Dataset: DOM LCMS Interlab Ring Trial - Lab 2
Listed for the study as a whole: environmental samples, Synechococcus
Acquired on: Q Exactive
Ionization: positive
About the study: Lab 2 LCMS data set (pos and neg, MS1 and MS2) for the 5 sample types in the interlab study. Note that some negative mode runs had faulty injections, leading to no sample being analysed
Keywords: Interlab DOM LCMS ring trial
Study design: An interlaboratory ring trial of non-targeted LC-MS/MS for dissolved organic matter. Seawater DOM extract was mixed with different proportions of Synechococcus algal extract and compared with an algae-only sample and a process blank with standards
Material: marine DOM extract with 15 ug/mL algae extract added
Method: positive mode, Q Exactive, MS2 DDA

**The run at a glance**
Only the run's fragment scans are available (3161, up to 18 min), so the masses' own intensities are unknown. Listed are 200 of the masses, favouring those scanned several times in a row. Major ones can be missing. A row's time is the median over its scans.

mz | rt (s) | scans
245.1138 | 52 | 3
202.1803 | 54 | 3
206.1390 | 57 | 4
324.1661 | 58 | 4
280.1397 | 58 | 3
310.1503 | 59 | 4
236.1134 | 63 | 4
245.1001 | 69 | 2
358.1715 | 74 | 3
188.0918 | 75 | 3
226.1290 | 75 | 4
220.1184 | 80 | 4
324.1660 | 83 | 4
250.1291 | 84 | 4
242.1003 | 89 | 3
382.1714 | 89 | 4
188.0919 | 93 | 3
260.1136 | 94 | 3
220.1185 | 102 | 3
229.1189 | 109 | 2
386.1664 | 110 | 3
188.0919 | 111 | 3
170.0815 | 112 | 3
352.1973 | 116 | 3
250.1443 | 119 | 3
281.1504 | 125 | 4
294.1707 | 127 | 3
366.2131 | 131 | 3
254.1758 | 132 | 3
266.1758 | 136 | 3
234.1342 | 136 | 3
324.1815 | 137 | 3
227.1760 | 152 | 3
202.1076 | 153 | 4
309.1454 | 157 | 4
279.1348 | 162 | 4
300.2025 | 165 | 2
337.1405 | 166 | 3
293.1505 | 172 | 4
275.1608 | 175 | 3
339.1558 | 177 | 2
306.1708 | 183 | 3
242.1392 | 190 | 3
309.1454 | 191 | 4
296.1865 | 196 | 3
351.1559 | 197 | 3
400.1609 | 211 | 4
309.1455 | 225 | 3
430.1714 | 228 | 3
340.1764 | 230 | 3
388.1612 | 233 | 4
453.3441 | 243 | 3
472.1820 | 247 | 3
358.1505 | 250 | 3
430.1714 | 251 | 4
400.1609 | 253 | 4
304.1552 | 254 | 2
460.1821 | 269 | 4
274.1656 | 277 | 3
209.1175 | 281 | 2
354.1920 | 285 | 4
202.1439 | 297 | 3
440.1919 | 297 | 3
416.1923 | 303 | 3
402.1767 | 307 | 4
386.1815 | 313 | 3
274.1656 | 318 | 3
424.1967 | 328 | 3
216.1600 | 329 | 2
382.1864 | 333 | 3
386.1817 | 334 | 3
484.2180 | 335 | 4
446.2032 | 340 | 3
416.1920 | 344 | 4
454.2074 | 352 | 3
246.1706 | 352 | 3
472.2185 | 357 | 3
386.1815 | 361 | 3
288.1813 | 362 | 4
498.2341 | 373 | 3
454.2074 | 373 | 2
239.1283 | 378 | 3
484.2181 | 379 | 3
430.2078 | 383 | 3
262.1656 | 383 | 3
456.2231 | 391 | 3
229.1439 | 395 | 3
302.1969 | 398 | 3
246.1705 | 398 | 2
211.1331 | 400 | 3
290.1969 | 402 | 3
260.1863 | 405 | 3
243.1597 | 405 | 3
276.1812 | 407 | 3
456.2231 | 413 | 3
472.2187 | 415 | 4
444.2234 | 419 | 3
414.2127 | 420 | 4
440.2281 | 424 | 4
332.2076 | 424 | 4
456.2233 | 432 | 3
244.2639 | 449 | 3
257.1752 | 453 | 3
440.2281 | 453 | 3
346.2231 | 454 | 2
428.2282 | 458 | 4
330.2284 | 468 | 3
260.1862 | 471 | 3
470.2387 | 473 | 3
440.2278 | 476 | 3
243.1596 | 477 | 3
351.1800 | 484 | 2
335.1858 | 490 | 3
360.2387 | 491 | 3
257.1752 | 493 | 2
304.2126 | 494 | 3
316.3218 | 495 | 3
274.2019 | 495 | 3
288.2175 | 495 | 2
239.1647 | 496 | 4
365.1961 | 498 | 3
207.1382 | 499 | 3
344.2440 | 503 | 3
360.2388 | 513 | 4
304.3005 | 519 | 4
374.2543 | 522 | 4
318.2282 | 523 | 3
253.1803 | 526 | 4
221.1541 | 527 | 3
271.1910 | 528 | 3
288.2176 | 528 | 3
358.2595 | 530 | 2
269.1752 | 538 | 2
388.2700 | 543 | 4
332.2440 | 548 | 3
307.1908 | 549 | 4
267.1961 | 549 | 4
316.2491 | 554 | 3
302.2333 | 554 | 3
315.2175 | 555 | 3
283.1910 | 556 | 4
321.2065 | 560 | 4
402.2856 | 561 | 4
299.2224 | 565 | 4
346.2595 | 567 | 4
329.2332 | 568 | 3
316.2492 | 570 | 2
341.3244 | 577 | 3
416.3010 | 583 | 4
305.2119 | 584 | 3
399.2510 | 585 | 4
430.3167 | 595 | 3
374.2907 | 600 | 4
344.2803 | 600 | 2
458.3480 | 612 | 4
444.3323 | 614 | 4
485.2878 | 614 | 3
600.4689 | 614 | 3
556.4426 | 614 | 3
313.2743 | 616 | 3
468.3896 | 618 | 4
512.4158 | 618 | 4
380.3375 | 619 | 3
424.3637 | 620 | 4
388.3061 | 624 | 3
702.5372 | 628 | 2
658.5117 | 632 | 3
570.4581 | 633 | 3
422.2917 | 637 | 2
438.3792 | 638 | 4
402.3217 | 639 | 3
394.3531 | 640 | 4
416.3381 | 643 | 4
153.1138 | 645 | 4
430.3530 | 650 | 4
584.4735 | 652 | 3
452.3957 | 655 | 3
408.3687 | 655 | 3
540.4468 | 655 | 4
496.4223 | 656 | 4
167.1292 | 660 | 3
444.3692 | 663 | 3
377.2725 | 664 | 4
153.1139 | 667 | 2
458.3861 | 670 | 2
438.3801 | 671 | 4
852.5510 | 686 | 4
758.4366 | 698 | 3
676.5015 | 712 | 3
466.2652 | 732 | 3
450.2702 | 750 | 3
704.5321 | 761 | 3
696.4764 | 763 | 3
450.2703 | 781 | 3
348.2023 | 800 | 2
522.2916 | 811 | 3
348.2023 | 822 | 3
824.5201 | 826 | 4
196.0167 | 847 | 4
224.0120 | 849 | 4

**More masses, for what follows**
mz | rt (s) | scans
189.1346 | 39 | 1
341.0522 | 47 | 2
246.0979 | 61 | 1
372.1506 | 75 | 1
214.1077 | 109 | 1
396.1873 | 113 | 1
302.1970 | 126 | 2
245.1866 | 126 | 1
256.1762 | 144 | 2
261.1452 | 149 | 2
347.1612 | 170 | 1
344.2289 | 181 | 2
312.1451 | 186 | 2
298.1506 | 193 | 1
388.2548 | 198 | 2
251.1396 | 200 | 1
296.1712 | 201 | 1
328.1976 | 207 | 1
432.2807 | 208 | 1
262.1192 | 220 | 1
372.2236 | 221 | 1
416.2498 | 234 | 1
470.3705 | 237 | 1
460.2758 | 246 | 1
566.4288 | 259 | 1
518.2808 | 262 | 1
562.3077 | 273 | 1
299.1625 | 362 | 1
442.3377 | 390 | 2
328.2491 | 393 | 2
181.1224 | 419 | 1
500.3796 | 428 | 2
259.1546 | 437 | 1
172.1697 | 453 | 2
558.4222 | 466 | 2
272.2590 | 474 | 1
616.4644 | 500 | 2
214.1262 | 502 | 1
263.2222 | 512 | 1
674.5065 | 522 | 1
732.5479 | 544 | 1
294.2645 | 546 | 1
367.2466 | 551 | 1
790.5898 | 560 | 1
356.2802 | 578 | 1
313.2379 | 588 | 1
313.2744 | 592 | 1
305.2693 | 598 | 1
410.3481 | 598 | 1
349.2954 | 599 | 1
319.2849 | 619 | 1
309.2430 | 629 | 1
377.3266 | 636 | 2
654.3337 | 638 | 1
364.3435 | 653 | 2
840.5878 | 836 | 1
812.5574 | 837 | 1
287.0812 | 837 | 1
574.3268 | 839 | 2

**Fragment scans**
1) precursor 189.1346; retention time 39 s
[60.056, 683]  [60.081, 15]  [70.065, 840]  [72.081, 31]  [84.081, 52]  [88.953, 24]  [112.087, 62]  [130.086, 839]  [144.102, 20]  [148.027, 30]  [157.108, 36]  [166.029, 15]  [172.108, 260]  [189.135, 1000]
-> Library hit: Arginine methyl ester; C7H16N4O2; [M+H]+; COC(=O)C(N)CCCN=C(N)N.
Peak assignments: m/z 189.135 precursor; m/z 172.108 C7H14N3O2+ (loss of NH3); m/z 157.108 C6H13N4O+ (loss of CH4O); m/z 130.086 C6H12NO2+ (loss of CH5N3); m/z 112.087 C5H10N3+ (loss of C2H7NO2); m/z 70.065 C4H8N+ (loss of C3H9N3O2)

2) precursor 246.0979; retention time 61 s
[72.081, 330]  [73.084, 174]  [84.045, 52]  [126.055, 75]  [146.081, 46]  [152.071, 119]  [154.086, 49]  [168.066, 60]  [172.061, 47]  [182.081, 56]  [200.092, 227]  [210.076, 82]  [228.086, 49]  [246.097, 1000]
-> Tentatively Mycosporine glycine, COC1=C(NCC(=O)O)CC(O)(CO)CC1=O or a related isomer (C10H15NO6, [M+H]+).
Peak assignments: m/z 246.097 precursor; m/z 228.086 C10H14NO5+ (loss of H2O); m/z 210.076 C10H12NO4+ (loss of 2 H2O); m/z 200.092 C9H14NO4+ (loss of CH2O2); m/z 182.081 C9H12NO3+ (loss of CH2O2 + H2O); m/z 172.061 C7H10NO4+ (loss of C3H6O2); m/z 168.066 C8H10NO3+ (loss of C2H6O3); m/z 154.086 C8H12NO2+ (loss of C2H4O4); m/z 152.071 C8H10NO2+ (loss of C2H6O4); m/z 146.081 C6H12NO3+ (loss of C4H4O3); m/z 126.055 C6H8NO2+ (loss of C4H8O4); m/z 84.045 C4H6NO+ (loss of C6H10O5); m/z 72.081 C4H10N+ (loss of C6H6O6)
Chance of each structure for C10H15NO6 [M+H]+: Mycosporine glycine, COC1=C(NCC(=O)O)CC(O)(CO)CC1=O 27%; O=C(O)CCC(C(=O)O)N1CCCC1C(=O)O 3%; other 70%

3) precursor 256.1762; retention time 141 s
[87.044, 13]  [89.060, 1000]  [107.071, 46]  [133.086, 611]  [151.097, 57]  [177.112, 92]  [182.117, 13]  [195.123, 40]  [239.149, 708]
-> [M+NH4]+ of C10H22O6: pentaethylene glycol, OCCOCCOCCOCCOCCO.
Peak assignments: m/z 239.149 C10H23O6+ (loss of NH3); m/z 195.123 C8H19O5+ (loss of C2H7NO); m/z 177.112 C8H17O4+; m/z 151.097 C6H15O4+ (loss of C4H11NO2); m/z 133.086 C6H13O3+; m/z 107.071 C4H11O3+ (loss of C6H15NO3); m/z 89.060 C4H9O2+
Chance of each structure for C10H22O6 [M+NH4]+: pentaethylene glycol, OCCOCCOCCOCCOCCO 91%; other 9%

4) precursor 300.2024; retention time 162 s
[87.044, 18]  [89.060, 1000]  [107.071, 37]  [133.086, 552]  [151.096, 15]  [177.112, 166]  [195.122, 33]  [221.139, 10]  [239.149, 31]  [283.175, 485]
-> [M+NH4]+ of C12H26O7: Hexaethylene glycol, OCCOCCOCCOCCOCCOCCO. Class: Organooxygen compounds.
Peak assignments: m/z 283.175 C12H27O7+ (loss of NH3); m/z 133.086 C6H13O3+; m/z 89.060 C4H9O2+
Chance of each structure for C12H26O7 [M+NH4]+: Hexaethylene glycol, OCCOCCOCCOCCOCCOCCO 95%; other 5%

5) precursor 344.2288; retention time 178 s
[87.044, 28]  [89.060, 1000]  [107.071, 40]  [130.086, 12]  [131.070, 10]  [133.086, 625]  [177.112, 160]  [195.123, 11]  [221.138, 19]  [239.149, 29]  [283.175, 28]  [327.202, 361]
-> [M+NH4]+ of C14H30O8: heptaethylene glycol, OCCOCCOCCOCCOCCOCCOCCO. Class: Organooxygen compounds.
Peak assignments: m/z 327.202 C14H31O8+ (loss of NH3); m/z 177.112 C8H17O4+; m/z 133.086 C6H13O3+; m/z 89.060 C4H9O2+
Chance of each structure for C14H30O8 [M+NH4]+: heptaethylene glycol, OCCOCCOCCOCCOCCOCCOCCO 96%; other 4%

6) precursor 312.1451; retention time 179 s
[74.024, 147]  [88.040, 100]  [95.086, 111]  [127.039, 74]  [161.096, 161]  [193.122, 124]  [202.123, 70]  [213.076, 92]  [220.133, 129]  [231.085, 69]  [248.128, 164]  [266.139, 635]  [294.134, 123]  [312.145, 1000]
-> Level 3: C15H21NO6 | [M+H]+ | 3-Pyrrolidineacetic acid, 2-carboxy-4-[(1Z,3E,5R)-5-carboxy-1-methyl-1,3-hexadien-1-yl]-, (2S,3S,4S)- or isomer | CC(=CC=CC(C)C(=O)O)C1CNC(C(=O)O)C1CC(=O)O.
Peak assignments: m/z 312.145 precursor; m/z 294.134 C15H20NO5+ (loss of H2O); m/z 266.139 C14H20NO4+ (loss of CH2O2); m/z 248.128 C14H18NO3+ (loss of CH2O2 + H2O); m/z 220.133 C13H18NO2+ (loss of C2H4O4); m/z 202.123 C13H16NO+ (loss of C2H6O5); m/z 193.122 C12H17O2+ (loss of C3H5NO4); m/z 161.096 C11H13O+ (loss of C4H9NO5); m/z 95.086 C7H11+; m/z 88.040 C3H6NO2+; m/z 74.024 C2H4NO2+

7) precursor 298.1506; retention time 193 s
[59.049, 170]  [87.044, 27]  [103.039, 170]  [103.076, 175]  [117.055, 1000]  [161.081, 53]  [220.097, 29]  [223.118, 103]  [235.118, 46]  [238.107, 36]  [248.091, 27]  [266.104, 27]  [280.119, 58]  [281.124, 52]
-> [M+NH4]+ of C11H20O8; best candidate, uncertain: COC(=O)COCCOCCOCCOCC(=O)O. Class: Carboxylic acids and derivatives.
Peak assignments: m/z 281.124 C11H21O8+ (loss of NH3); m/z 235.118 C10H19O6+ (loss of CH5NO2); m/z 223.118 C9H19O6+ (loss of C2H5NO2); m/z 161.081 C7H13O4+ (loss of C4H11NO4); m/z 117.055 C5H9O3+ (loss of C6H15NO5); m/z 103.076 C5H11O2+ (loss of C6H13NO6); m/z 103.039 C4H7O3+ (loss of C7H17NO5); m/z 59.049 C3H7O+
Chance of each structure for C11H20O8 [M+NH4]+: COC(=O)COCCOCCOCCOCC(=O)O 55%; other 45%

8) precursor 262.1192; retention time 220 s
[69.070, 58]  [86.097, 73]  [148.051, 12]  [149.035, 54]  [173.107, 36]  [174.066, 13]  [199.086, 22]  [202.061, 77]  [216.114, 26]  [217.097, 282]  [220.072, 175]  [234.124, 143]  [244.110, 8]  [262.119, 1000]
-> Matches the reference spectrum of Imazapyr. Formula C13H15N3O3, ion [M+H]+, structure CC(C)C1(C)N=C(c2ncccc2C(=O)O)NC1=O.
Peak assignments: m/z 262.119 precursor; m/z 234.124 C12H16N3O2+ (loss of CO); m/z 220.072 C10H10N3O3+ (loss of C3H6); m/z 217.097 C12H13N2O2+ (loss of CH3NO); m/z 216.114 C12H14N3O+ (loss of CH2O2); m/z 202.061 C10H8N3O2+ (loss of C3H8O); m/z 199.086 C12H11N2O+ (loss of CH5NO2); m/z 174.066 C9H8N3O+ (loss of C4H8O2); m/z 173.107 C11H13N2+ (loss of C2H3NO3); m/z 149.035 C7H5N2O2+ (loss of C6H11NO); m/z 148.051 C7H6N3O+ (loss of C6H10O2); m/z 86.097 C5H12N+ (loss of C8H4N2O3); m/z 69.070 C5H9+ (loss of C8H7N3O3)

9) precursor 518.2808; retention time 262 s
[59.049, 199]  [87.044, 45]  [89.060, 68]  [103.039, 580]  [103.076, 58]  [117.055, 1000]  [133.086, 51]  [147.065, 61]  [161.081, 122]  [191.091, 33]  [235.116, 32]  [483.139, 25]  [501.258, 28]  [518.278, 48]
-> [M+NH4]+ of C21H40O13; best candidate, uncertain: COC(=O)COCCOCCOCCOCCOCCOCCOCCOCCOCC(=O)O. Class: Carboxylic acids and derivatives.
Peak assignments: m/z 518.278 precursor; m/z 161.081 C7H13O4+; m/z 147.065 C6H11O4+; m/z 133.086 C6H13O3+; m/z 117.055 C5H9O3+; m/z 103.076 C5H11O2+; m/z 103.039 C4H7O3+; m/z 89.060 C4H9O2+; m/z 87.044 C4H7O2+; m/z 59.049 C3H7O+
Chance of each structure for C21H40O13 [M+NH4]+: COC(=O)COCCOCCOCCOCCOCCOCCOCCOCCOCC(=O)O 65%; other 35%

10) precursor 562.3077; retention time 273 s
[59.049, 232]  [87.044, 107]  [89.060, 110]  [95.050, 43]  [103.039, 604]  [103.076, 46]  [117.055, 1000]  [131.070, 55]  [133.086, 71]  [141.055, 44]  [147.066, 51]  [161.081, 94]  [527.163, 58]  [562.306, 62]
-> [M+NH4]+ of C23H44O14; best candidate, uncertain: COC(=O)COCCOCCOCCOCCOCCOCCOCCOCCOCCOCC(=O)O. Class: Carboxylic acids and derivatives.
Peak assignments: m/z 562.306 precursor; m/z 161.081 C7H13O4+; m/z 147.066 C6H11O4+; m/z 141.055 C7H9O3+; m/z 133.086 C6H13O3+; m/z 131.070 C6H11O3+; m/z 117.055 C5H9O3+; m/z 103.076 C5H11O2+; m/z 103.039 C4H7O3+; m/z 95.050 C6H7O+; m/z 89.060 C4H9O2+; m/z 87.044 C4H7O2+; m/z 59.049 C3H7O+
Chance of each structure for C23H44O14 [M+NH4]+: COC(=O)COCCOCCOCCOCCOCCOCCOCCOCCOCCOCC(=O)O 59%; other 41%

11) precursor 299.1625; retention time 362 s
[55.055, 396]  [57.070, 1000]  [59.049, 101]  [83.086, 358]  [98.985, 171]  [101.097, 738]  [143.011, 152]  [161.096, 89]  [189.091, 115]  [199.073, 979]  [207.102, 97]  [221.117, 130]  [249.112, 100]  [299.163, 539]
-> Level 3: C12H27O6P | [M+H]+ | Bis(2-butoxyethyl) hydrogen phosphate or isomer | CCCCOCCOP(=O)(O)OCCOCCCC.
Peak assignments: m/z 299.163 precursor; m/z 199.073 C6H16O5P+ (loss of C6H12O); m/z 143.011 C2H8O5P+ (loss of C10H20O); m/z 101.097 C6H13O+ (loss of C6H15O5P); m/z 98.985 H4O4P+; m/z 83.086 C6H11+; m/z 59.049 C3H7O+; m/z 57.070 C4H9+; m/z 55.055 C4H7+

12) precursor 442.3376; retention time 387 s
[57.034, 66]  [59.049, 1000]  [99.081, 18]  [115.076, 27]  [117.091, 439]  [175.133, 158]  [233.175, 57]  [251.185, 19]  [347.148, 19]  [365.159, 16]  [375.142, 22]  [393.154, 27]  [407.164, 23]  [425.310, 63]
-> [M+NH4]+ of C21H44O8, probably PPG (7), CC(O)COC(C)COC(C)COC(C)COC(C)COC(C)COC(C)CO.
Peak assignments: m/z 425.310 C21H45O8+ (loss of NH3); m/z 233.175 C12H25O4+; m/z 175.133 C9H19O3+; m/z 117.091 C6H13O2+; m/z 59.049 C3H7O+; m/z 57.034 C3H5O+
Chance of each structure for C21H44O8 [M+NH4]+: PPG (7), CC(O)COC(C)COC(C)COC(C)COC(C)COC(C)COC(C)CO 86%; CC(O)COCC(C)OCC(C)OCC(C)OCC(C)OCC(C)OCC(C)O 3%; other 11%

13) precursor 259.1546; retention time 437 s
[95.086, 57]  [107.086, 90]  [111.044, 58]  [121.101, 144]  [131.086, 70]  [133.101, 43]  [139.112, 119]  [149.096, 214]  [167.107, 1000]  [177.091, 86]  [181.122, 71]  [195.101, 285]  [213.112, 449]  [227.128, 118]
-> Tentatively dimethyl 4-oxoundecanedioate, COC(=O)CCCCCCC(=O)CCC(=O)OC or a related isomer (C13H22O5, [M+H]+).
Peak assignments: m/z 227.128 C12H19O4+ (loss of CH4O); m/z 213.112 C11H17O4+ (loss of C2H6O); m/z 195.101 C11H15O3+; m/z 181.122 C11H17O2+ (loss of C2H6O3); m/z 177.091 C11H13O2+; m/z 167.107 C10H15O2+ (loss of C3H8O3); m/z 149.096 C10H13O+; m/z 139.112 C9H15O+ (loss of C4H8O4); m/z 133.101 C10H13+; m/z 131.086 C10H11+; m/z 121.101 C9H13+ (loss of C4H10O5); m/z 111.044 C6H7O2+ (loss of C7H16O3); m/z 107.086 C8H11+ (loss of C5H12O5); m/z 95.086 C7H11+ (loss of C6H12O5)
Chance of each structure for C13H22O5 [M+H]+: dimethyl 4-oxoundecanedioate, COC(=O)CCCCCCC(=O)CCC(=O)OC 14%; other 86%

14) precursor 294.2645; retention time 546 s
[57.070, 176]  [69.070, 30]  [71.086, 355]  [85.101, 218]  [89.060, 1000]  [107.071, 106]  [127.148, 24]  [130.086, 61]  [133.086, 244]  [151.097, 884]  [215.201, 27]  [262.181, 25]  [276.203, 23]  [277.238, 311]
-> [M+NH4]+ of C15H32O4; best candidate, uncertain: 2-[2-(2-nonoxyethoxy)ethoxy]ethanol, CCCCCCCCCOCCOCCOCCO. Class: Organooxygen compounds.
Peak assignments: m/z 277.238 C15H33O4+ (loss of NH3); m/z 151.097 C6H15O4+ (loss of C9H21N); m/z 107.071 C4H11O3+ (loss of C11H25NO); m/z 85.101 C6H13+; m/z 71.086 C5H11+; m/z 57.070 C4H9+
Chance of each structure for C15H32O4 [M+NH4]+: 2-[2-(2-nonoxyethoxy)ethoxy]ethanol, CCCCCCCCCOCCOCCOCCO 52%; 2-[2-[2-(7-methyloctoxy)ethoxy]ethoxy]ethanol, CC(C)CCCCCCOCCOCCOCCO 3%; other 45%

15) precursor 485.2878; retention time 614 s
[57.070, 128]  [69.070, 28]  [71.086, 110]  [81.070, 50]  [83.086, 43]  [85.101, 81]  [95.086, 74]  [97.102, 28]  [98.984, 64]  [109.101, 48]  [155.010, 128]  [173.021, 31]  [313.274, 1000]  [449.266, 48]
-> [M+H]+ of C22H45O9P. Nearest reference: LPG 16:0; the fit is partial.
Peak assignments: m/z 449.266 C22H42O7P+ (loss of 2 H2O); m/z 313.274 C19H37O3+ (loss of C3H9O6P); m/z 173.021 C3H10O6P+; m/z 155.010 C3H8O5P+; m/z 109.101 C8H13+

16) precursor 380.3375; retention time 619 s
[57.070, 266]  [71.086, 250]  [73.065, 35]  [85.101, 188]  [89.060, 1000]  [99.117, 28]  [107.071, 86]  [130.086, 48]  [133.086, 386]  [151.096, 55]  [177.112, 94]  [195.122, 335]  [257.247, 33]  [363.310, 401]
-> Likely 3,6,9,12-Tetraoxatetracosan-1-ol, CCCCCCCCCCCCOCCOCCOCCOCCO or a close isomer (C20H42O5, [M+NH4]+). Class: Organooxygen compounds.
Peak assignments: m/z 363.310 C20H43O5+ (loss of NH3); m/z 195.122 C8H19O5+ (loss of C12H27N); m/z 151.096 C6H15O4+; m/z 107.071 C4H11O3+; m/z 85.101 C6H13+; m/z 71.086 C5H11+; m/z 57.070 C4H9+

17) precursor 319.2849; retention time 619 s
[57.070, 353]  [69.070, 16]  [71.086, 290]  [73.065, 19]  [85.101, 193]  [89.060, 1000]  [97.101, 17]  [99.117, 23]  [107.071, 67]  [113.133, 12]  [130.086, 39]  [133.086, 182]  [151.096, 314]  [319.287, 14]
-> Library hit: Triethylene Glycol Monododecyl Ether; C18H38O4; [M+H]+; CCCCCCCCCCCCOCCOCCOCCO. Branching and double-bond position are not determined by this spectrum.
Peak assignments: m/z 319.287 precursor; m/z 151.096 C6H15O4+ (loss of C12H24); m/z 107.071 C4H11O3+; m/z 99.117 C7H15+; m/z 97.101 C7H13+; m/z 85.101 C6H13+; m/z 73.065 C4H9O+; m/z 71.086 C5H11+; m/z 57.070 C4H9+

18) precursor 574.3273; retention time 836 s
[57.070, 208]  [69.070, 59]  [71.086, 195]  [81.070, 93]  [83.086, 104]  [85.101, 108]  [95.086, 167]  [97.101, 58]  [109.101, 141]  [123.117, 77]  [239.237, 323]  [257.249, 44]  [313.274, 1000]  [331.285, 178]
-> Tentatively the lipid SQMG 16:0 (C25H48O11S, [M+NH4]+).
Peak assignments: m/z 331.285 C19H39O4+; m/z 313.274 C19H37O3+; m/z 257.249 C16H33O2+; m/z 239.237 C16H31O+; m/z 123.117 C9H15+; m/z 109.101 C8H13+; m/z 97.101 C7H13+; m/z 95.086 C7H11+; m/z 85.101 C6H13+; m/z 83.086 C6H11+; m/z 81.070 C6H9+; m/z 71.086 C5H11+; m/z 69.070 C5H9+; m/z 57.070 C4H9+

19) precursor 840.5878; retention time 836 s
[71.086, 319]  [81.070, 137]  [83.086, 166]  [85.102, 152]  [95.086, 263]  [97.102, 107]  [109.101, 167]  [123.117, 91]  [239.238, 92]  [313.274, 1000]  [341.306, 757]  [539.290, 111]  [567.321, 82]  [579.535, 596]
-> The fragments point to sulfoquinovosyldiacylglycerol: SQDG 16:0_18:0, C43H82O12S, [M+NH4]+. Branching and the place of the chain on the backbone are not determined.
Peak assignments: m/z 579.535 C37H71O4+; m/z 567.321 C27H51O10S+; m/z 539.290 C25H47O10S+; m/z 341.306 C21H41O3+; m/z 313.274 C19H37O3+; m/z 123.117 C9H15+; m/z 109.101 C8H13+; m/z 97.102 C7H13+; m/z 95.086 C7H11+; m/z 85.102 C6H13+; m/z 83.086 C6H11+; m/z 81.070 C6H9+; m/z 71.086 C5H11+

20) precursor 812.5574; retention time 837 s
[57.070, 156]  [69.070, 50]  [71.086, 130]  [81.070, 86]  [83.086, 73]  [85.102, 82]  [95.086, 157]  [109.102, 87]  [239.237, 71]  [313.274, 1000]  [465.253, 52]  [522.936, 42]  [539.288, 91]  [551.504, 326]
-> Fragments are those of a sulfoquinovosyldiacylglycerol. Mass fits SQDG 16:0_16:0, C41H78O12S, as [M+NH4]+. The spectrum gives chain length, not branching or attachment site.
Peak assignments: m/z 551.504 C35H67O4+; m/z 539.288 C25H47O10S+; m/z 465.253 C22H41O8S+; m/z 313.274 C19H37O3+; m/z 239.237 C16H31O+; m/z 109.102 C8H13+; m/z 95.086 C7H11+; m/z 85.102 C6H13+; m/z 83.086 C6H11+; m/z 81.070 C6H9+; m/z 71.086 C5H11+; m/z 69.070 C5H9+; m/z 57.070 C4H9+

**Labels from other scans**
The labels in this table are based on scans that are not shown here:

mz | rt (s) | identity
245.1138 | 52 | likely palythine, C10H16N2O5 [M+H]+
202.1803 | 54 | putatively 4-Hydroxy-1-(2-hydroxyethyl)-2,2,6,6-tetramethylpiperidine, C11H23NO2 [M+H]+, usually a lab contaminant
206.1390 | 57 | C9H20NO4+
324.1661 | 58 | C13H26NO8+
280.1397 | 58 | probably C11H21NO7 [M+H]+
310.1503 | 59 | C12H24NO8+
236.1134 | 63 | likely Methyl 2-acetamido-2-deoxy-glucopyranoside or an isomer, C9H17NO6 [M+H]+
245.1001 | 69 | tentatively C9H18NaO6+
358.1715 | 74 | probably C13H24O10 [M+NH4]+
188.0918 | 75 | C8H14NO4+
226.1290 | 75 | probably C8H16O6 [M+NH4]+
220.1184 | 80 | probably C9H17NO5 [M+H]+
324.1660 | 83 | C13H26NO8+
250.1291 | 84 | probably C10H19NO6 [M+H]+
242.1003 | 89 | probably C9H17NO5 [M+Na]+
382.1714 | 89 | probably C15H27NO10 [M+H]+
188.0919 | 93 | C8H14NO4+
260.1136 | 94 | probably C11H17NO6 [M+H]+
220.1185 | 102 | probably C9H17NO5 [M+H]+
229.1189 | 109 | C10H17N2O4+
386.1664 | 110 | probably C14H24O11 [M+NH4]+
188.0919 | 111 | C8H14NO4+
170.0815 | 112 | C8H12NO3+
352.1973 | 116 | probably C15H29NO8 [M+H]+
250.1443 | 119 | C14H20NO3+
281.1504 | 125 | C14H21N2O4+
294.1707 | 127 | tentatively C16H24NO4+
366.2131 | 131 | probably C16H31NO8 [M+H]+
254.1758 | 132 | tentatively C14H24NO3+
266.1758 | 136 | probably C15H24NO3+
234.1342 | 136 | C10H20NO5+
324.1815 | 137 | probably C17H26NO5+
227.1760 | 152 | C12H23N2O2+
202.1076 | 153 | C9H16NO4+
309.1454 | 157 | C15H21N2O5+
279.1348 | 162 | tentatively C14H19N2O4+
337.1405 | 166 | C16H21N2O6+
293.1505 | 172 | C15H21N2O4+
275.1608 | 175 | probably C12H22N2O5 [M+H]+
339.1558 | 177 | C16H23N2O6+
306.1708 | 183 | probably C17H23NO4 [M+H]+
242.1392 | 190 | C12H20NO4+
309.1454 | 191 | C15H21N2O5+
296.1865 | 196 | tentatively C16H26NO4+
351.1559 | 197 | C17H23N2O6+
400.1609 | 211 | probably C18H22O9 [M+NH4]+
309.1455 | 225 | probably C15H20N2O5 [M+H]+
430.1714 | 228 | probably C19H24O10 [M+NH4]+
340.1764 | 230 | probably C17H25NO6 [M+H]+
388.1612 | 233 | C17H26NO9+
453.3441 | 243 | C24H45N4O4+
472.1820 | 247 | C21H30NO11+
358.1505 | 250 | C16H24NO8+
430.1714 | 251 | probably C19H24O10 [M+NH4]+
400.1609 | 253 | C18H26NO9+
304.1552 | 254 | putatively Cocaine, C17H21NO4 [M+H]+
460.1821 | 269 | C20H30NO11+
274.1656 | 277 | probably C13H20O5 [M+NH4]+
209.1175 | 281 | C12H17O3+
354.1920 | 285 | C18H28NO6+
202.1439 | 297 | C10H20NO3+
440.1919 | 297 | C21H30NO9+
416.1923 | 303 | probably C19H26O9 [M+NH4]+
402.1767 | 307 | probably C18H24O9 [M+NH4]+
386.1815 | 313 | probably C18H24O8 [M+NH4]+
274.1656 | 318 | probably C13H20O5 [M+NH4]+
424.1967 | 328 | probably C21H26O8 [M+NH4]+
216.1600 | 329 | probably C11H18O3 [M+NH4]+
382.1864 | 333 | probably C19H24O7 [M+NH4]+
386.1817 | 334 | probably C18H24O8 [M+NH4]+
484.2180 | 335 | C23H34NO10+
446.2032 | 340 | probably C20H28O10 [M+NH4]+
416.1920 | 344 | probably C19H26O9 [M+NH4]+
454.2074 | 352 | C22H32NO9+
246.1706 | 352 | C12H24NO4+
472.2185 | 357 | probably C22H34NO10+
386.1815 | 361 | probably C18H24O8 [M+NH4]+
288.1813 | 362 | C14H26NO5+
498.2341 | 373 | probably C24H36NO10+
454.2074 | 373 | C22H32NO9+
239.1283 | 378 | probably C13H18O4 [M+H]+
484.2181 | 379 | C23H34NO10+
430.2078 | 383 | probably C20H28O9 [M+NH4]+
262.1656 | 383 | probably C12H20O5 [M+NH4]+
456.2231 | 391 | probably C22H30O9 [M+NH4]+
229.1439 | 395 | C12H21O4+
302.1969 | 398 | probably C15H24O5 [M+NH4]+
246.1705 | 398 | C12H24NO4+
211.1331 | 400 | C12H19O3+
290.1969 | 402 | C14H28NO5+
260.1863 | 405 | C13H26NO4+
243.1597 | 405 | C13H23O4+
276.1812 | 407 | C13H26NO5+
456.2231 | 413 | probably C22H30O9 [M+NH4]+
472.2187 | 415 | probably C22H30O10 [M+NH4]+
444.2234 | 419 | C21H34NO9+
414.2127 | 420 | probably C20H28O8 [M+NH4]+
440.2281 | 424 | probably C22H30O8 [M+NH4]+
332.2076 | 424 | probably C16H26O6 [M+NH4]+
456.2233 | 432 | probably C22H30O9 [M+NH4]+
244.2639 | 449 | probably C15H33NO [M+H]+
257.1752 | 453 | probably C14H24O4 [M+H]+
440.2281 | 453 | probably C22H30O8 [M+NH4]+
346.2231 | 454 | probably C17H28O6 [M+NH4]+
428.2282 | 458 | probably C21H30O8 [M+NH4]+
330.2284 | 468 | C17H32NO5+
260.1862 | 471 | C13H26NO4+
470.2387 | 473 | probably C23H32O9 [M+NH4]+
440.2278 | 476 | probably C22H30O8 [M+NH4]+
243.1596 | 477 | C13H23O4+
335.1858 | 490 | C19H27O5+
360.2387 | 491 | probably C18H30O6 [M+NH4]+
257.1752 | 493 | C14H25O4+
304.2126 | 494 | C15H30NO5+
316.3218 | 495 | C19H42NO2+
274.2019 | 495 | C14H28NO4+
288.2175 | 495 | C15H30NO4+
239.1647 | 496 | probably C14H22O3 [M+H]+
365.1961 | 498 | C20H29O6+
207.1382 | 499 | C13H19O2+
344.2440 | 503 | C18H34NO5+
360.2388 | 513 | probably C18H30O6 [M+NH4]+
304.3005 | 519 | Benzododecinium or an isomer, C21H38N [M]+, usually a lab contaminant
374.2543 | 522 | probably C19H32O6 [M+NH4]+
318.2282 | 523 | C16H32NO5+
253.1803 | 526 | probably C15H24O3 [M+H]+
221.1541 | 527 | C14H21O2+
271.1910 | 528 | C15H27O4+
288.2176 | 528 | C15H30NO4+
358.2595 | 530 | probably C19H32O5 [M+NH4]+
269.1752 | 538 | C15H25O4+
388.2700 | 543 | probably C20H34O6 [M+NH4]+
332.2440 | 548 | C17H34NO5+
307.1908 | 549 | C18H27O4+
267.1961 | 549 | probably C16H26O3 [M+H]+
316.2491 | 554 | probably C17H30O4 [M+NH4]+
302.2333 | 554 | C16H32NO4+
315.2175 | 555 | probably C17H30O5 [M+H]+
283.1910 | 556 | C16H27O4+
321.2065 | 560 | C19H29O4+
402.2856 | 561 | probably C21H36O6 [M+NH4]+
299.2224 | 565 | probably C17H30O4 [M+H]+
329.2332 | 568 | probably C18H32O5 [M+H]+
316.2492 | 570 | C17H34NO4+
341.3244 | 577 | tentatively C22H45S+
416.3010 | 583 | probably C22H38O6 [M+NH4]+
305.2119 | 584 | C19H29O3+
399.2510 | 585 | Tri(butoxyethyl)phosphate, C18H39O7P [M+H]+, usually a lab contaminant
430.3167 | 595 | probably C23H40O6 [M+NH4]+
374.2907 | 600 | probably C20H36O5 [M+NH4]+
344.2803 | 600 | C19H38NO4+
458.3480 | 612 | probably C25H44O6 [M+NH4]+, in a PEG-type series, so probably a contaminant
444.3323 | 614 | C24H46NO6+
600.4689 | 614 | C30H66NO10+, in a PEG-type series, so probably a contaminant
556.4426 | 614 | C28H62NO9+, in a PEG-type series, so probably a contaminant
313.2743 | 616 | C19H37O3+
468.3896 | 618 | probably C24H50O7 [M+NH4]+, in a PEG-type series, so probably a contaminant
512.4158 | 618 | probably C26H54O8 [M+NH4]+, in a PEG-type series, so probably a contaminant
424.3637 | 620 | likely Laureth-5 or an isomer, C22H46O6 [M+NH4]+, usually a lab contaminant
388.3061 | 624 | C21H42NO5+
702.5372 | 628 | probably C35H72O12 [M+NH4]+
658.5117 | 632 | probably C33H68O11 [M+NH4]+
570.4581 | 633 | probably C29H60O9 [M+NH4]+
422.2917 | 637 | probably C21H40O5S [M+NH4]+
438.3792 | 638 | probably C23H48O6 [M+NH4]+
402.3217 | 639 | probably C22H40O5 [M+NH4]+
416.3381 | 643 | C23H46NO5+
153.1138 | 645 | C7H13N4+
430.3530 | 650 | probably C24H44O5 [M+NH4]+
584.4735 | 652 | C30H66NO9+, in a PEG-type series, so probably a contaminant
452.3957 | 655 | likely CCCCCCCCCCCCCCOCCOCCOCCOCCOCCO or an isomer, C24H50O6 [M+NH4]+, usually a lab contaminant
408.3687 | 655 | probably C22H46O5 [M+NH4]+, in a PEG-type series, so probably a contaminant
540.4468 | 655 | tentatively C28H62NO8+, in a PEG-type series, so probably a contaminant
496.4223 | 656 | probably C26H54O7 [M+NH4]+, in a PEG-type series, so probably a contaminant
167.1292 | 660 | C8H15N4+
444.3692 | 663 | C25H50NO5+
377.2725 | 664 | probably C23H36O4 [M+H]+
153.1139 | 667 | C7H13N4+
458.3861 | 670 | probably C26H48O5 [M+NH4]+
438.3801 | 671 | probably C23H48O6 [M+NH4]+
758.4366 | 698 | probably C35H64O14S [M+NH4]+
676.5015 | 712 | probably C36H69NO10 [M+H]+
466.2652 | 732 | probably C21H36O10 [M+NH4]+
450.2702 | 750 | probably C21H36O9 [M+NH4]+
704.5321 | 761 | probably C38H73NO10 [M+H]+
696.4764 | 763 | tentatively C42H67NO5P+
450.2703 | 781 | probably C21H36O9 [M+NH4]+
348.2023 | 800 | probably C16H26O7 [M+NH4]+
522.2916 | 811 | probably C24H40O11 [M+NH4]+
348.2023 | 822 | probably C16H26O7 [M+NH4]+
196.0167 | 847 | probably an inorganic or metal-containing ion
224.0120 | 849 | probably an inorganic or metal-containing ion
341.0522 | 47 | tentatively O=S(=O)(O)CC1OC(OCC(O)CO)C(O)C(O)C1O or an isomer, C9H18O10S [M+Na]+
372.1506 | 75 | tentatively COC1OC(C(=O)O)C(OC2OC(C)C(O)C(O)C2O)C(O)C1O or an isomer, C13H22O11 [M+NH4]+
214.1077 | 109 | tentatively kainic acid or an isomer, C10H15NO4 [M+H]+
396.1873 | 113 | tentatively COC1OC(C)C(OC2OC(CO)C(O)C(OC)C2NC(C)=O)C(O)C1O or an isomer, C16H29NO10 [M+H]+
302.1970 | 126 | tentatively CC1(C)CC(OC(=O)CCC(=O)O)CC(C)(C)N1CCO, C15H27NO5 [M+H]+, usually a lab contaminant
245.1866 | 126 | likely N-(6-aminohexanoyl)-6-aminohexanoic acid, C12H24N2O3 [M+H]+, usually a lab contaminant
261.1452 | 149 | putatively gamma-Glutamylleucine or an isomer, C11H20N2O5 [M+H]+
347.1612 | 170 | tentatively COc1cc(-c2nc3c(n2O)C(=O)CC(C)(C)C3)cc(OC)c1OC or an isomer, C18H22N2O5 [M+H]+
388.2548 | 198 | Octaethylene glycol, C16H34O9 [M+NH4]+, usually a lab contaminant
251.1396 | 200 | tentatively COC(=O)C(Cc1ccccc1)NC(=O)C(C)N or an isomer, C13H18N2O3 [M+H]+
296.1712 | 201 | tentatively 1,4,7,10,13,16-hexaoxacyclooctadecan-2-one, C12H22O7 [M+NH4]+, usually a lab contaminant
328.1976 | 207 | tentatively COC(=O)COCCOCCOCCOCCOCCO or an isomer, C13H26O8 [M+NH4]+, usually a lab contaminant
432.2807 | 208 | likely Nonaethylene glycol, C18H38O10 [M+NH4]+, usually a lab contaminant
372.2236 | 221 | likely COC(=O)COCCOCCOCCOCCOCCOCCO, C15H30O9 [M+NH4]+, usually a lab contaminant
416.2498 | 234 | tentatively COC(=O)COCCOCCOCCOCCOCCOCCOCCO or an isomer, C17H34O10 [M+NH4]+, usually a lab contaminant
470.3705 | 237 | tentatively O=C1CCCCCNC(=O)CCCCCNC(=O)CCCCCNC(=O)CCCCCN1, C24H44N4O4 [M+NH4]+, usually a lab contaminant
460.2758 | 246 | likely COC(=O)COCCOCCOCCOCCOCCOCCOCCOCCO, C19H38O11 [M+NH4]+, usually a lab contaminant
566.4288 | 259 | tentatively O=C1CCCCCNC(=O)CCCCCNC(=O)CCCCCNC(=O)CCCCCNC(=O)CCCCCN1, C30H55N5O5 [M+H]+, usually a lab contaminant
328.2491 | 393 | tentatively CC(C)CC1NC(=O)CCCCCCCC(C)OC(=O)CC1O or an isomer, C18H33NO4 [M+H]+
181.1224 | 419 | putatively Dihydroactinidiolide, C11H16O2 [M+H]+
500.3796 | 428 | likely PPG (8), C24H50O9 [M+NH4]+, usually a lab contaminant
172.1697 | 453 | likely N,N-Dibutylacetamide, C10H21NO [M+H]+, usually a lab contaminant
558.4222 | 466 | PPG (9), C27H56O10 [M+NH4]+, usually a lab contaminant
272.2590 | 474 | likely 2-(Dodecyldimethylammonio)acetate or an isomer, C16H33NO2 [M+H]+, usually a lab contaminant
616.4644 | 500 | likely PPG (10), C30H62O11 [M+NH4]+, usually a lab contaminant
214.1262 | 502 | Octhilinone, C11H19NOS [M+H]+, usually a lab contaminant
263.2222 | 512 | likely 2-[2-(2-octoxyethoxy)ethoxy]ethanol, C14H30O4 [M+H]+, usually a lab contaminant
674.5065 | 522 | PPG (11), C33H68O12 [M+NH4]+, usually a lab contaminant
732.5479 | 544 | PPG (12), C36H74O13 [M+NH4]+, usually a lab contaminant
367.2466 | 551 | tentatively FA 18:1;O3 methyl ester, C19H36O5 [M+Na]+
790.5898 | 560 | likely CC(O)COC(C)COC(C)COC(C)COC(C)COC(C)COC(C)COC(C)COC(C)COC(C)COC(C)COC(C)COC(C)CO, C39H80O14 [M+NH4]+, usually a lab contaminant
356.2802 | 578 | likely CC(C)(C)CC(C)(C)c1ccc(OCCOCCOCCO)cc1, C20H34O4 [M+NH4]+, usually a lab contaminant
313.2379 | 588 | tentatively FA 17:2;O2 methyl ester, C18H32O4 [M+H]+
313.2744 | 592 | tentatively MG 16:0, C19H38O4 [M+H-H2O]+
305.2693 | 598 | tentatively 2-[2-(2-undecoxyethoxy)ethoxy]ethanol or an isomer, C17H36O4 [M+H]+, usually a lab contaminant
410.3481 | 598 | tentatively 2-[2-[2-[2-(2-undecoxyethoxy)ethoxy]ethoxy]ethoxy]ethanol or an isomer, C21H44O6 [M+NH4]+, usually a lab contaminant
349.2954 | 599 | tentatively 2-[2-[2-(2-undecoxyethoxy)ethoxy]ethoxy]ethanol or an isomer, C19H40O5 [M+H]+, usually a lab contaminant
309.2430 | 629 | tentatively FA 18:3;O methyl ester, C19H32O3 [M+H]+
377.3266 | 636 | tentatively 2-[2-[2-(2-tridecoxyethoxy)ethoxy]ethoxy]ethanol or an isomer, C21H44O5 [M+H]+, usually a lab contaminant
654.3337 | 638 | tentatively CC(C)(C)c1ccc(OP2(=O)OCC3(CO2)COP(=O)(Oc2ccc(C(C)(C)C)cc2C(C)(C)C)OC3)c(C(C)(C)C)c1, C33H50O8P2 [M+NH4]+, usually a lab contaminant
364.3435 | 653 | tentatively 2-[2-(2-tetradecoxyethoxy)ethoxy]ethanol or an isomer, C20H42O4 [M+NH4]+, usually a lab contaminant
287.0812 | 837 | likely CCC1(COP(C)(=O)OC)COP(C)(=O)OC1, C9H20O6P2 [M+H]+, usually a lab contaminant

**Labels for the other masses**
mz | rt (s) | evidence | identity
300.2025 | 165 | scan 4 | Hexaethylene glycol, C12H26O7 [M+NH4]+, usually a lab contaminant
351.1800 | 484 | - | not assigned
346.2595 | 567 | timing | probably [M+NH4]+ of the molecule that gives 329.2332 (C18H32O5)
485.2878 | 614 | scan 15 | tentatively LPG 16:0 or an isomer, C22H45O9P [M+H]+
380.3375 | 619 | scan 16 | likely 3,6,9,12-Tetraoxatetracosan-1-ol or an isomer, C20H42O5 [M+NH4]+, usually a lab contaminant
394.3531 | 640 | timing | probably [M+NH4]+ of the molecule that gives 377.3266 (C21H44O5), usually a lab contaminant
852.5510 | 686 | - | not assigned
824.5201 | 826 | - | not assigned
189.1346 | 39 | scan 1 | putatively Arginine methyl ester, C7H16N4O2 [M+H]+
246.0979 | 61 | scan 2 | tentatively Mycosporine glycine or an isomer, C10H15NO6 [M+H]+
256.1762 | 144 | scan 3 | pentaethylene glycol, C10H22O6 [M+NH4]+, usually a lab contaminant
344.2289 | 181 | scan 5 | heptaethylene glycol, C14H30O8 [M+NH4]+, usually a lab contaminant
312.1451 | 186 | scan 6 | tentatively 3-Pyrrolidineacetic acid, 2-carboxy-4-[(1Z,3E,5R)-5-carboxy-1-methyl-1,3-hexadien-1-yl]-, (2S,3S,4S)- or an isomer, C15H21NO6 [M+H]+
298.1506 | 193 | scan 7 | tentatively COC(=O)COCCOCCOCCOCC(=O)O, C11H20O8 [M+NH4]+, usually a lab contaminant
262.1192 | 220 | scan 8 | putatively Imazapyr, C13H15N3O3 [M+H]+
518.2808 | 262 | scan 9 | tentatively COC(=O)COCCOCCOCCOCCOCCOCCOCCOCCOCC(=O)O, C21H40O13 [M+NH4]+, usually a lab contaminant
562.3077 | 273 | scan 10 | tentatively COC(=O)COCCOCCOCCOCCOCCOCCOCCOCCOCCOCC(=O)O, C23H44O14 [M+NH4]+, usually a lab contaminant
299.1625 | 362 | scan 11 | tentatively Bis(2-butoxyethyl) hydrogen phosphate or an isomer, C12H27O6P [M+H]+, usually a lab contaminant
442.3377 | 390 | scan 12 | likely PPG (7), C21H44O8 [M+NH4]+, usually a lab contaminant
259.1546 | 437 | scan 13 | tentatively dimethyl 4-oxoundecanedioate or an isomer, C13H22O5 [M+H]+
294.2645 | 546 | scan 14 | tentatively 2-[2-(2-nonoxyethoxy)ethoxy]ethanol, C15H32O4 [M+NH4]+, usually a lab contaminant
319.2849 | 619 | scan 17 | putatively Triethylene Glycol Monododecyl Ether or an isomer, C18H38O4 [M+H]+, usually a lab contaminant
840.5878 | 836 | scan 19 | SQDG 16:0_18:0, C43H82O12S [M+NH4]+
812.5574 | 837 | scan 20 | SQDG 16:0_16:0, C41H78O12S [M+NH4]+
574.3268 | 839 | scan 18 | tentatively SQMG 16:0, C25H48O11S [M+NH4]+

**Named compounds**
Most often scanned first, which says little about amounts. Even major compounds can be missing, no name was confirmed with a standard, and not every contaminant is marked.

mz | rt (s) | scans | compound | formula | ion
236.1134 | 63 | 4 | likely Methyl 2-acetamido-2-deoxy-glucopyranoside or an isomer | C9H17NO6 | [M+H]+
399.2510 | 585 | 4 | Tri(butoxyethyl)phosphate, usually a lab contaminant | C18H39O7P | [M+H]+
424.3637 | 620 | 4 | likely Laureth-5 or an isomer, usually a lab contaminant | C22H46O6 | [M+NH4]+
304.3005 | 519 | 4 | Benzododecinium or an isomer, usually a lab contaminant | C21H38N | [M]+
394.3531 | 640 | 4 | tentatively 2-[2-[2-(2-tridecoxyethoxy)ethoxy]ethoxy]ethanol or an isomer, usually a lab contaminant | C21H44O5 | probably [M+NH4]+
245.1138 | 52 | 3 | likely palythine | C10H16N2O5 | [M+H]+
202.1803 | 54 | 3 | putatively 4-Hydroxy-1-(2-hydroxyethyl)-2,2,6,6-tetramethylpiperidine, usually a lab contaminant | C11H23NO2 | [M+H]+
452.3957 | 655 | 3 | likely CCCCCCCCCCCCCCOCCOCCOCCOCCOCCO or an isomer, usually a lab contaminant | C24H50O6 | [M+NH4]+
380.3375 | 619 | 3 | likely 3,6,9,12-Tetraoxatetracosan-1-ol or an isomer, usually a lab contaminant | C20H42O5 | [M+NH4]+
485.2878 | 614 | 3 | tentatively LPG 16:0 or an isomer | C22H45O9P | [M+H]+
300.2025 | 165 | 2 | Hexaethylene glycol, usually a lab contaminant | C12H26O7 | [M+NH4]+
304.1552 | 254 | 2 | putatively Cocaine | C17H21NO4 | [M+H]+
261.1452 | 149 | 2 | putatively gamma-Glutamylleucine or an isomer | C11H20N2O5 | [M+H]+
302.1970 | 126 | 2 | tentatively CC1(C)CC(OC(=O)CCC(=O)O)CC(C)(C)N1CCO, usually a lab contaminant | C15H27NO5 | [M+H]+
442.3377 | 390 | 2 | likely PPG (7), usually a lab contaminant | C21H44O8 | [M+NH4]+
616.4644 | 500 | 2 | likely PPG (10), usually a lab contaminant | C30H62O11 | [M+NH4]+
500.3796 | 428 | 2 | likely PPG (8), usually a lab contaminant | C24H50O9 | [M+NH4]+
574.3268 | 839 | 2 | tentatively SQMG 16:0 | C25H48O11S | [M+NH4]+
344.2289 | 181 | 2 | heptaethylene glycol, usually a lab contaminant | C14H30O8 | [M+NH4]+
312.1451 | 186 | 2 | tentatively 3-Pyrrolidineacetic acid, 2-carboxy-4-[(1Z,3E,5R)-5-carboxy-1-methyl-1,3-hexadien-1-yl]-, (2S,3S,4S)- or an isomer | C15H21NO6 | [M+H]+
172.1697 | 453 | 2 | likely N,N-Dibutylacetamide, usually a lab contaminant | C10H21NO | [M+H]+
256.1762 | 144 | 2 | pentaethylene glycol, usually a lab contaminant | C10H22O6 | [M+NH4]+
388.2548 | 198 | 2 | Octaethylene glycol, usually a lab contaminant | C16H34O9 | [M+NH4]+
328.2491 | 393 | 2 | tentatively CC(C)CC1NC(=O)CCCCCCCC(C)OC(=O)CC1O or an isomer | C18H33NO4 | [M+H]+
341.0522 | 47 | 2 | tentatively O=S(=O)(O)CC1OC(OCC(O)CO)C(O)C(O)C1O or an isomer | C9H18O10S | [M+Na]+
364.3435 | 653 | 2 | tentatively 2-[2-(2-tetradecoxyethoxy)ethoxy]ethanol or an isomer, usually a lab contaminant | C20H42O4 | [M+NH4]+
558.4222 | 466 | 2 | PPG (9), usually a lab contaminant | C27H56O10 | [M+NH4]+
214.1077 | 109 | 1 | tentatively kainic acid or an isomer | C10H15NO4 | [M+H]+
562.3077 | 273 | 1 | tentatively COC(=O)COCCOCCOCCOCCOCCOCCOCCOCCOCCOCC(=O)O, usually a lab contaminant | C23H44O14 | [M+NH4]+
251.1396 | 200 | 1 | tentatively COC(=O)C(Cc1ccccc1)NC(=O)C(C)N or an isomer | C13H18N2O3 | [M+H]+
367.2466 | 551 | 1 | tentatively FA 18:1;O3 methyl ester | C19H36O5 | [M+Na]+
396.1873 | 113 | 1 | tentatively COC1OC(C)C(OC2OC(CO)C(O)C(OC)C2NC(C)=O)C(O)C1O or an isomer | C16H29NO10 | [M+H]+
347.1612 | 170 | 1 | tentatively COc1cc(-c2nc3c(n2O)C(=O)CC(C)(C)C3)cc(OC)c1OC or an isomer | C18H22N2O5 | [M+H]+
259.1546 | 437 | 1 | tentatively dimethyl 4-oxoundecanedioate or an isomer | C13H22O5 | [M+H]+
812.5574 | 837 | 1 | SQDG 16:0_16:0 | C41H78O12S | [M+NH4]+
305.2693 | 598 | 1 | tentatively 2-[2-(2-undecoxyethoxy)ethoxy]ethanol or an isomer, usually a lab contaminant | C17H36O4 | [M+H]+
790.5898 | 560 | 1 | likely CC(O)COC(C)COC(C)COC(C)COC(C)COC(C)COC(C)COC(C)COC(C)COC(C)COC(C)COC(C)COC(C)CO, usually a lab contaminant | C39H80O14 | [M+NH4]+
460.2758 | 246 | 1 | likely COC(=O)COCCOCCOCCOCCOCCOCCOCCOCCO, usually a lab contaminant | C19H38O11 | [M+NH4]+
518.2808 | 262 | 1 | tentatively COC(=O)COCCOCCOCCOCCOCCOCCOCCOCCOCC(=O)O, usually a lab contaminant | C21H40O13 | [M+NH4]+
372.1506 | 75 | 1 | tentatively COC1OC(C(=O)O)C(OC2OC(C)C(O)C(O)C2O)C(O)C1O or an isomer | C13H22O11 | [M+NH4]+
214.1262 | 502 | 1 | Octhilinone, usually a lab contaminant | C11H19NOS | [M+H]+
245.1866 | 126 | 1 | likely N-(6-aminohexanoyl)-6-aminohexanoic acid, usually a lab contaminant | C12H24N2O3 | [M+H]+
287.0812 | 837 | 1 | likely CCC1(COP(C)(=O)OC)COP(C)(=O)OC1, usually a lab contaminant | C9H20O6P2 | [M+H]+
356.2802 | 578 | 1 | likely CC(C)(C)CC(C)(C)c1ccc(OCCOCCOCCO)cc1, usually a lab contaminant | C20H34O4 | [M+NH4]+
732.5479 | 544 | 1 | PPG (12), usually a lab contaminant | C36H74O13 | [M+NH4]+
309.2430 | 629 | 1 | tentatively FA 18:3;O methyl ester | C19H32O3 | [M+H]+
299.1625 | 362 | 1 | tentatively Bis(2-butoxyethyl) hydrogen phosphate or an isomer, usually a lab contaminant | C12H27O6P | [M+H]+
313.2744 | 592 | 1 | tentatively MG 16:0 | C19H38O4 | [M+H-H2O]+
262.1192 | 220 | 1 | putatively Imazapyr | C13H15N3O3 | [M+H]+
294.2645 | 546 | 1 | tentatively 2-[2-(2-nonoxyethoxy)ethoxy]ethanol, usually a lab contaminant | C15H32O4 | [M+NH4]+
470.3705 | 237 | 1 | tentatively O=C1CCCCCNC(=O)CCCCCNC(=O)CCCCCNC(=O)CCCCCN1, usually a lab contaminant | C24H44N4O4 | [M+NH4]+
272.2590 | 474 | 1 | likely 2-(Dodecyldimethylammonio)acetate or an isomer, usually a lab contaminant | C16H33NO2 | [M+H]+
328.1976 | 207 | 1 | tentatively COC(=O)COCCOCCOCCOCCOCCO or an isomer, usually a lab contaminant | C13H26O8 | [M+NH4]+
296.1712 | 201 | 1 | tentatively 1,4,7,10,13,16-hexaoxacyclooctadecan-2-one, usually a lab contaminant | C12H22O7 | [M+NH4]+
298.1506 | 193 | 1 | tentatively COC(=O)COCCOCCOCCOCC(=O)O, usually a lab contaminant | C11H20O8 | [M+NH4]+
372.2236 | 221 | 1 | likely COC(=O)COCCOCCOCCOCCOCCOCCO, usually a lab contaminant | C15H30O9 | [M+NH4]+
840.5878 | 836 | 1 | SQDG 16:0_18:0 | C43H82O12S | [M+NH4]+
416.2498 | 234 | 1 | tentatively COC(=O)COCCOCCOCCOCCOCCOCCOCCO or an isomer, usually a lab contaminant | C17H34O10 | [M+NH4]+
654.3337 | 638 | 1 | tentatively CC(C)(C)c1ccc(OP2(=O)OCC3(CO2)COP(=O)(Oc2ccc(C(C)(C)C)cc2C(C)(C)C)OC3)c(C(C)(C)C)c1, usually a lab contaminant | C33H50O8P2 | [M+NH4]+
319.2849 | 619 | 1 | putatively Triethylene Glycol Monododecyl Ether or an isomer, usually a lab contaminant | C18H38O4 | [M+H]+
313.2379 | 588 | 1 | tentatively FA 17:2;O2 methyl ester | C18H32O4 | [M+H]+
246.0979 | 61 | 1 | tentatively Mycosporine glycine or an isomer | C10H15NO6 | [M+H]+
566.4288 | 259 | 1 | tentatively O=C1CCCCCNC(=O)CCCCCNC(=O)CCCCCNC(=O)CCCCCNC(=O)CCCCCN1, usually a lab contaminant | C30H55N5O5 | [M+H]+
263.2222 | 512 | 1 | likely 2-[2-(2-octoxyethoxy)ethoxy]ethanol, usually a lab contaminant | C14H30O4 | [M+H]+
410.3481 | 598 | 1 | tentatively 2-[2-[2-[2-(2-undecoxyethoxy)ethoxy]ethoxy]ethoxy]ethanol or an isomer, usually a lab contaminant | C21H44O6 | [M+NH4]+
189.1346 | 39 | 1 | putatively Arginine methyl ester | C7H16N4O2 | [M+H]+
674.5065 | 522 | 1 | PPG (11), usually a lab contaminant | C33H68O12 | [M+NH4]+
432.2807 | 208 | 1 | likely Nonaethylene glycol, usually a lab contaminant | C18H38O10 | [M+NH4]+
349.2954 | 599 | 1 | tentatively 2-[2-[2-(2-undecoxyethoxy)ethoxy]ethoxy]ethanol or an isomer, usually a lab contaminant | C19H40O5 | [M+H]+
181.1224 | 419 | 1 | putatively Dihydroactinidiolide | C11H16O2 | [M+H]+